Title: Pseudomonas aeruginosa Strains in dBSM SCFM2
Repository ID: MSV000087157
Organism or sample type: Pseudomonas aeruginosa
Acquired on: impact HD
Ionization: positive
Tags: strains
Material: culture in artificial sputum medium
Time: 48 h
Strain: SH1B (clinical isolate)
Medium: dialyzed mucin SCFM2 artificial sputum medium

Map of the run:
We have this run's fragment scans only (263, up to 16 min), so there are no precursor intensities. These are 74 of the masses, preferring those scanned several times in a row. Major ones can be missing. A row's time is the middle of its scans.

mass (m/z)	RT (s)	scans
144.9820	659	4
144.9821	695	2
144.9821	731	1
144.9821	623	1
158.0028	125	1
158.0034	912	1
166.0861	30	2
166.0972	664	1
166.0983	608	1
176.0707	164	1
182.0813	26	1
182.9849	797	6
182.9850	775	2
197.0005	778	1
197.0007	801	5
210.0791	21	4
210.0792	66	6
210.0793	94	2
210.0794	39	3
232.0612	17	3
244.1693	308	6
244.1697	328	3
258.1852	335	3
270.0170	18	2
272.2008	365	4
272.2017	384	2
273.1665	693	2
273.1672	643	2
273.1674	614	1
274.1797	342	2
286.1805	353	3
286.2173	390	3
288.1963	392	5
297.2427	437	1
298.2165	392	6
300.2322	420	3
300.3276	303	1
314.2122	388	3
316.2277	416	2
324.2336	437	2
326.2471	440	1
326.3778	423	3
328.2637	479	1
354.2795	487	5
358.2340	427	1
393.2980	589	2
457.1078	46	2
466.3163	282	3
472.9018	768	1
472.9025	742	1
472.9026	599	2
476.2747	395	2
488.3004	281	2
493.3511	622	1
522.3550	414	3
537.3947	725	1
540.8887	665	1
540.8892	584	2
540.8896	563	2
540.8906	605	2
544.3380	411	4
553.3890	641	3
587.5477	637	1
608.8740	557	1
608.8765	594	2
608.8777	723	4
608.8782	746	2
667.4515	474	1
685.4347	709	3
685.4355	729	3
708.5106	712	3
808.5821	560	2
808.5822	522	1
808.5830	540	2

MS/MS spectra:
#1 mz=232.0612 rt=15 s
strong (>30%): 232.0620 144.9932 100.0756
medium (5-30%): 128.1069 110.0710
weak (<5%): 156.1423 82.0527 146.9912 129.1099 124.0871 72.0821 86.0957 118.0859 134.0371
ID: [M+Na]+ of C7H15NO4S: 3[N-Morpholino]propane sulfonic acid, O=S(=O)(O)CCCN1CCOCC1. Likely class: Oxazinanes.
Peak formulas, by exact mass: 232.0620 C7H15NNaO4S+ precursor; 144.9932 C3H6NaO3S+ (loss of C4H9NO); 128.1069 C7H14NO+ (loss of HNaO3S); 118.0859 C5H12NO2+ (loss of C2H3NaO2S); 100.0756 C5H10NO+ methylene-morpholinium; 86.0957 C5H12N+ (loss of C2H3NaO4S)
Ranked candidates for C7H15NO4S [M+Na]+: 3[N-Morpholino]propane sulfonic acid, O=S(=O)(O)CCCN1CCOCC1: 96%; other: 4%

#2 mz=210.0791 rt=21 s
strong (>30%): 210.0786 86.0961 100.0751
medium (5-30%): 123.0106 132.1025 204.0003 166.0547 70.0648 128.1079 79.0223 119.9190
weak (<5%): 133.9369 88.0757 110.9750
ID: Comes out with scan 1, and together they fit one molecule, C7H15NO4S, as [M+Na]+ there and [M+H]+ here. [M+H]+ of C7H15NO4S: 3[N-Morpholino]propane sulfonic acid, O=S(=O)(O)CCCN1CCOCC1. Likely class: Oxazinanes. This scan alone may not settle the call.
Peak formulas, by exact mass: 210.0786 C7H16NO4S+ precursor; 132.1025 C6H14NO2+ (loss of CH2O2S); 123.0106 C3H7O3S+ (loss of C4H9NO); 110.9750 CH3O4S+ (loss of C6H13N); 100.0751 C5H10NO+ methylene-morpholinium; 88.0757 C4H10NO+ (loss of C3H6O3S); 86.0961 C5H12N+ (loss of C2H4O4S); 70.0648 C4H8N+ (loss of C3H8O4S)
Ranked candidates for C7H15NO4S [M+H]+: 3[N-Morpholino]propane sulfonic acid, O=S(=O)(O)CCCN1CCOCC1: 91%; other: 9%

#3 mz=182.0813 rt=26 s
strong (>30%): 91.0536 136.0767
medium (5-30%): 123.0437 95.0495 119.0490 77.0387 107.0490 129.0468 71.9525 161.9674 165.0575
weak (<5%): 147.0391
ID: Putatively Tyrosine (C9H11NO3, [M+H]+): NC(Cc1ccc(O)cc1)C(=O)O. (Organic acids and derivatives / Carboxylic acids and derivatives).
Peak formulas, by exact mass: 123.0437 C7H7O2+ (loss of C2H5NO); 119.0490 C8H7O+ (loss of CH5NO2); 107.0490 C7H7O+ hydroxybenzyl; 95.0495 C6H7O+ (loss of C3H5NO2); 91.0536 C7H7+ benzyl/tropylium; 77.0387 C6H5+ phenyl

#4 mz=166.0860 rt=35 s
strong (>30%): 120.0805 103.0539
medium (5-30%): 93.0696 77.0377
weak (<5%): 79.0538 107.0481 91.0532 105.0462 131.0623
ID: Putatively Phenylalanine (C9H11NO2, [M+H]+): c1cccc(CC(N)C(=O)O)c1 Stereochemistry is not determined. (Organic acids and derivatives / Carboxylic acids and derivatives).
Peak formulas, by exact mass: 120.0805 C8H10N+ phenylalanine immonium; 107.0481 C7H7O+ (loss of C2H5NO); 103.0539 C8H7+ (loss of CH5NO2); 93.0696 C7H9+ (loss of C2H3NO2); 91.0532 C7H7+ benzyl/tropylium; 79.0538 C6H7+ (loss of C3H5NO2); 77.0377 C6H5+ phenyl

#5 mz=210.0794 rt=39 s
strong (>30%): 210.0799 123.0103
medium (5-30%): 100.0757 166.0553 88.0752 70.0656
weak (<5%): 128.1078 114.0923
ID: Likely 3[N-Morpholino]propane sulfonic acid, O=S(=O)(O)CCCN1CCOCC1 (C7H15NO4S, [M+H]+). Likely class: Oxazinanes.
Peak formulas, by exact mass: 210.0799 C7H16NO4S+ precursor; 123.0103 C3H7O3S+ (loss of C4H9NO); 100.0757 C5H10NO+ methylene-morpholinium; 88.0752 C4H10NO+ (loss of C3H6O3S); 70.0656 C4H8N+ (loss of C3H8O4S)
Ranked candidates for C7H15NO4S [M+H]+: 3[N-Morpholino]propane sulfonic acid, O=S(=O)(O)CCCN1CCOCC1: 84%; other: 16%

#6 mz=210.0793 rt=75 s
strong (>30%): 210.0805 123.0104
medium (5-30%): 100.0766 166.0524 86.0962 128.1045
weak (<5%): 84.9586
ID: [M+H]+ of C7H15NO4S: 3[N-Morpholino]propane sulfonic acid, O=S(=O)(O)CCCN1CCOCC1, or an isomer much like it. Likely class: Oxazinanes.
Peak formulas, by exact mass: 210.0805 C7H16NO4S+ precursor; 166.0524 C5H12NO3S+ (loss of C2H4O); 123.0104 C3H7O3S+ (loss of C4H9NO); 86.0962 C5H12N+ (loss of C2H4O4S)
Ranked candidates for C7H15NO4S [M+H]+: 3[N-Morpholino]propane sulfonic acid, O=S(=O)(O)CCCN1CCOCC1: 46%; other: 54%

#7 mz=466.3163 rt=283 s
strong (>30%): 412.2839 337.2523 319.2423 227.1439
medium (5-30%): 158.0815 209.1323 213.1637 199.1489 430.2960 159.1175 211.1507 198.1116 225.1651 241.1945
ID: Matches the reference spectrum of glycocholic acid. Formula C26H43NO6, ion [M+H]+, structure CC(CCC(=O)NCC(=O)O)C1CCC2C3C(O)CC4CC(O)CCC4(C)C3CC(O)C12C. (Steroids and steroid derivatives).
Peak formulas, by exact mass: 430.2960 C26H40NO4+ (loss of 2 H2O); 412.2839 C26H38NO3+ (loss of 3 H2O); 337.2523 C24H33O+; 319.2423 C24H31+; 241.1945 C18H25+; 213.1637 C16H21+; 209.1323 C16H17+; 159.1175 C12H15+; 158.0815 C7H12NO3+

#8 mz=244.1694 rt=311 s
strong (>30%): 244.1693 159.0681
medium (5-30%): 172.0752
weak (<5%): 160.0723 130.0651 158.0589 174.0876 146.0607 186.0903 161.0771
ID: [M+H]+ of C16H21NO: HHQ, CCCCCCCc1cc(=O)c2ccccc2[nH]1. Likely class: Quinolines and derivatives.
Peak formulas, by exact mass: 244.1693 C16H22NO+ precursor; 172.0752 C11H10NO+ (loss of C5H12); 159.0681 C10H9NO+•
Ranked candidates for C16H21NO [M+H]+: HHQ, CCCCCCCc1cc(=O)c2ccccc2[nH]1: 100%; other: 0%

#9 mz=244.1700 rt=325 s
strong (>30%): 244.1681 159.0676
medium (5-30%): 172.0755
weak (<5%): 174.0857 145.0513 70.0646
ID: [M+H]+ of C16H21NO: HHQ, CCCCCCCc1cc(=O)c2ccccc2[nH]1. Likely class: Quinolines and derivatives.
Peak formulas, by exact mass: 244.1681 C16H22NO+ precursor; 172.0755 C11H10NO+ (loss of C5H12); 159.0676 C10H9NO+•
Ranked candidates for C16H21NO [M+H]+: HHQ, CCCCCCCc1cc(=O)c2ccccc2[nH]1: 98%; other: 2%

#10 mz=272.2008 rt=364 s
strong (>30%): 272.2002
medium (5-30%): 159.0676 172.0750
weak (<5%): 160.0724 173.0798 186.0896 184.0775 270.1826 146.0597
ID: [M+H]+ of C18H25NO; best candidate, uncertain: 2-Nonylquinolin-4(1h)-One, CCCCCCCCCc1cc(=O)c2ccccc2[nH]1. Likely class: Quinolines and derivatives.
Peak formulas, by exact mass: 272.2002 C18H26NO+ precursor; 172.0750 C11H10NO+ (loss of C7H16); 159.0676 C10H9NO+•
Ranked candidates for C18H25NO [M+H]+: 2-Nonylquinolin-4(1h)-One, CCCCCCCCCc1cc(=O)c2ccccc2[nH]1: 64%; 3-methyl-2-octyl-1H-quinolin-4-one, CCCCCCCCc1[nH]c2ccccc2c(=O)c1C: 4%; other: 32%

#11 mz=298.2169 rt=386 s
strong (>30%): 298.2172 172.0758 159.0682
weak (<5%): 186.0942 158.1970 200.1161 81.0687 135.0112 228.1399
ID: C20H28NO+; most likely C20H27NO as [M+H]+. No structure assigned. Likely class: Quinolines and derivatives.
Peak formulas, by exact mass: 298.2172 C20H28NO+ precursor; 172.0758 C11H10NO+ (loss of C9H18); 159.0682 C10H9NO+•
Ranked candidates for C20H27NO [M+H]+: 2-[(Z)-undec-4-enyl]-1H-quinolin-4-one, CCCCCCC=CCCCc1cc(=O)c2ccccc2[nH]1: 19%; other: 81%

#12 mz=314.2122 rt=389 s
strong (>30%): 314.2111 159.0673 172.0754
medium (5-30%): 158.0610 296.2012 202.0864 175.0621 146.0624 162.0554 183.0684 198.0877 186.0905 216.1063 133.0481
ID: C20H28NO2+; most likely C20H27NO2 as [M+H]+. No structure assigned. Likely class: Quinolines and derivatives.
Peak formulas, by exact mass: 314.2111 C20H28NO2+ precursor; 296.2012 C20H26NO+ (loss of H2O); 202.0864 C12H12NO2+ (loss of C8H16); 186.0905 C12H12NO+ (loss of C8H16O); 183.0684 C12H9NO+•; 175.0621 C10H9NO2+•; 172.0754 C11H10NO+ (loss of C9H18O); 162.0554 C9H8NO2+ (loss of C11H20); 159.0673 C10H9NO+•

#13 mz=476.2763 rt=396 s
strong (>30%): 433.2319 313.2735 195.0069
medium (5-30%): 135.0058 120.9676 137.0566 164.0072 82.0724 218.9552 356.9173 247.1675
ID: A weak lead: LPE 16:0, C21H44NO7P, [M+Na]+.
Peak formulas, by exact mass: 433.2319 C19H39NaO7P+ (loss of C2H5N); 313.2735 C19H37O3+ (loss of C2H7NNaO4P); 164.0072 C2H8NNaO4P+; 137.0566 C6H10NaO2+; 120.9676 C2H2O4P+

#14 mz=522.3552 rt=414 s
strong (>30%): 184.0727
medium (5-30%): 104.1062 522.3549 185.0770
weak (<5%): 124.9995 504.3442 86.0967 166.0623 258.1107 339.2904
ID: lysophosphatidylcholine; LPC 18:1; C26H52NO7P; [M+H]+. Double-bond position and branching are not determined.
Peak formulas, by exact mass: 522.3549 C26H53NO7P+ precursor; 504.3442 C26H51NO6P+ (loss of H2O); 184.0727 C5H15NO4P+; 124.9995 C2H6O4P+; 104.1062 C5H14NO+

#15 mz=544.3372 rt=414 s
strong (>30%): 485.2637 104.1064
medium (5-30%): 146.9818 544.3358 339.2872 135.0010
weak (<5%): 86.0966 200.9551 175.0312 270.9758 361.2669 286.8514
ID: Elutes with scan 14, and the two masses fit one molecule, C26H52NO7P, as [M+H]+ there and [M+Na]+ here. [M+Na]+ of LPC 18:1, C26H52NO7P; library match, given at the level the spectrum supports. Compound class: lysophosphatidylcholine.
Peak formulas, by exact mass: 544.3358 C26H52NNaO7P+ precursor; 485.2637 C23H43NaO7P+ (loss of C3H9N); 339.2872 C19H40NaO3+; 146.9818 C2H5NaO4P+; 104.1064 C5H14NO+; 86.0966 C5H12N+

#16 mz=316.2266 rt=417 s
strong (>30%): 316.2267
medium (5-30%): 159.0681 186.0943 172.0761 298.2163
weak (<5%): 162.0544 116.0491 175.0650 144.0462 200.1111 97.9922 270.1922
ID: C20H30NO2+; most likely C20H29NO2 as [M+H]+. No structure assigned. Likely class: Quinolines and derivatives.
Peak formulas, by exact mass: 316.2267 C20H30NO2+ precursor; 298.2163 C20H28NO+ (loss of H2O); 172.0761 C11H10NO+ (loss of C9H20O); 162.0544 C9H8NO2+ (loss of C11H22); 159.0681 C10H9NO+•; 116.0491 C8H6N+
Ranked candidates for C20H29NO2 [M+H]+: CCCCCCCCCCCc1cc(O)c2ccccc2[n+]1[O-] (in silico): 13%; other: 87%

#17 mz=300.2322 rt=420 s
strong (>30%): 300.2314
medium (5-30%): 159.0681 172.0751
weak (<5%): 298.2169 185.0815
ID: C20H30NO+; most likely C20H29NO as [M+H]+. No structure assigned. Likely class: Quinolines and derivatives.
Peak formulas, by exact mass: 300.2314 C20H30NO+ precursor; 172.0751 C11H10NO+ (loss of C9H20); 159.0681 C10H9NO+•
Ranked candidates for C20H29NO [M+H]+: 1-methyl-2-n-decylquinolin-4(1h)-one, CCCCCCCCCCc1cc(=O)c2ccccc2n1C: 33%; 2-Undecyl-4(1H)-quinolinone, CCCCCCCCCCCc1cc(=O)c2ccccc2[nH]1: 10%; other: 57%

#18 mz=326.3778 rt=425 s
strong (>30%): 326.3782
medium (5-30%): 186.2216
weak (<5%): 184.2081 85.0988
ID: [M]+ of C22H48N; a weak lead is Didecyl-dimethylammonium, CCCCCCCCCC[N+](C)(C)CCCCCCCCCC or something close to it. Likely class: Organonitrogen compounds.
Peak formulas, by exact mass: 326.3782 C22H48N+ precursor; 186.2216 C12H28N+ (loss of C10H20)

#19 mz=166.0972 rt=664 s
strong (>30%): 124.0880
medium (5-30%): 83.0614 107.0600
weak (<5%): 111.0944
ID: C8H12N3O+; most likely C8H11N3O as [M+H]+. No structure assigned.

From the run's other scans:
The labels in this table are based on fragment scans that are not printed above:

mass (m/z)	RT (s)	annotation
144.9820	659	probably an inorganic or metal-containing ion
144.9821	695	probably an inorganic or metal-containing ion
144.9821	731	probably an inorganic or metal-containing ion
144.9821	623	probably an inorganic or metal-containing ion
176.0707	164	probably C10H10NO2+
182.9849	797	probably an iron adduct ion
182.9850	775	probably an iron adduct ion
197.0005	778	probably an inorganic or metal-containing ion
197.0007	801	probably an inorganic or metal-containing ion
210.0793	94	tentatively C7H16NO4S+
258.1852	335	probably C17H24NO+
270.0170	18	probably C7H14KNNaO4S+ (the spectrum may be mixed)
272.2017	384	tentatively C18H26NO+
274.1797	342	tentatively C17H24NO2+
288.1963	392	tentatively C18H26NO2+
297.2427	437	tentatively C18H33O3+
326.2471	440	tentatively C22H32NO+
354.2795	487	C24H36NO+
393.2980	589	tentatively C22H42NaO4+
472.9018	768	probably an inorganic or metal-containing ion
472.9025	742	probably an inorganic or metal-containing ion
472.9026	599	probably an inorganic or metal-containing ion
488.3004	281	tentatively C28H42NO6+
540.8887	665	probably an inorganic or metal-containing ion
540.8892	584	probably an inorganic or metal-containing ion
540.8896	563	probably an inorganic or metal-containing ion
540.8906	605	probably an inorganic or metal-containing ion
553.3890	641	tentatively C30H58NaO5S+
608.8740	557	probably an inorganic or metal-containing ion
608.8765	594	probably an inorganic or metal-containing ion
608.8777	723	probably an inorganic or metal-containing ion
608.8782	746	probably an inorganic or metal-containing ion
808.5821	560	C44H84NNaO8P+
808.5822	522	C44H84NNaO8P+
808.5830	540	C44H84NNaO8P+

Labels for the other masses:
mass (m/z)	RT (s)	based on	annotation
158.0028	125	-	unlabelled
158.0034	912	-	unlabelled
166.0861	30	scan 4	putatively Phenylalanine, C9H11NO2 [M+H]+
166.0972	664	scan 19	probably C8H11N3O [M+H]+
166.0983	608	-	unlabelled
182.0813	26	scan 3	putatively Tyrosine, C9H11NO3 [M+H]+
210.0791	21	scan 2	likely 3[N-Morpholino]propane sulfonic acid, C7H15NO4S [M+H]+, usually a lab contaminant
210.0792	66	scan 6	3[N-Morpholino]propane sulfonic acid or an isomer, C7H15NO4S [M+H]+, usually a lab contaminant
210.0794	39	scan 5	likely 3[N-Morpholino]propane sulfonic acid, C7H15NO4S [M+H]+, usually a lab contaminant
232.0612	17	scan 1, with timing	probably [M+Na]+ of the molecule that gives 210.0791 (likely 3[N-Morpholino]propane sulfonic acid), usually a lab contaminant
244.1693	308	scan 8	HHQ, C16H21NO [M+H]+
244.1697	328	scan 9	HHQ, C16H21NO [M+H]+
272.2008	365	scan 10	tentatively 2-Nonylquinolin-4(1h)-One, C18H25NO [M+H]+
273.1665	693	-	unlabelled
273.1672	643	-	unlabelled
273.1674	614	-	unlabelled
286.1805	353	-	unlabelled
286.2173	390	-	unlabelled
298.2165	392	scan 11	probably C20H27NO [M+H]+
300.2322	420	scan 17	probably C20H29NO [M+H]+
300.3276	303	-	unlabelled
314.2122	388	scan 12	probably C20H27NO2 [M+H]+
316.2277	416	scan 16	probably C20H29NO2 [M+H]+
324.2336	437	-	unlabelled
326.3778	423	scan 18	tentatively Didecyl-dimethylammonium or an isomer, C22H48N [M]+, usually a lab contaminant
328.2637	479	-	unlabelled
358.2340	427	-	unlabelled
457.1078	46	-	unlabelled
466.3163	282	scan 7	putatively glycocholic acid, C26H43NO6 [M+H]+
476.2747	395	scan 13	tentatively LPE 16:0, C21H44NO7P [M+Na]+
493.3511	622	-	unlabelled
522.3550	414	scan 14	LPC 18:1, C26H52NO7P [M+H]+
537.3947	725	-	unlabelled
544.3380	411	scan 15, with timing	probably [M+Na]+ of the molecule that gives 522.3550 (LPC 18:1)
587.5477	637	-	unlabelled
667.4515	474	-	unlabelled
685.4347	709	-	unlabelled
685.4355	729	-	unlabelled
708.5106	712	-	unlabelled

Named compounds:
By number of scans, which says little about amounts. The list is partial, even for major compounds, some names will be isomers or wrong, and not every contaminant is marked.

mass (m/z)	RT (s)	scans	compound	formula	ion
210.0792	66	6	3[N-Morpholino]propane sulfonic acid or an isomer, usually a lab contaminant	C7H15NO4S	[M+H]+
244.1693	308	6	HHQ	C16H21NO	[M+H]+
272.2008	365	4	tentatively 2-Nonylquinolin-4(1h)-One	C18H25NO	[M+H]+
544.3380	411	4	LPC 18:1	C26H52NO7P	probably [M+Na]+
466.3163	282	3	putatively glycocholic acid	C26H43NO6	[M+H]+
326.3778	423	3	tentatively Didecyl-dimethylammonium or an isomer, usually a lab contaminant	C22H48N	[M]+
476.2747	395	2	tentatively LPE 16:0	C21H44NO7P	[M+Na]+
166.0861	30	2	putatively Phenylalanine	C9H11NO2	[M+H]+
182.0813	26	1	putatively Tyrosine	C9H11NO3	[M+H]+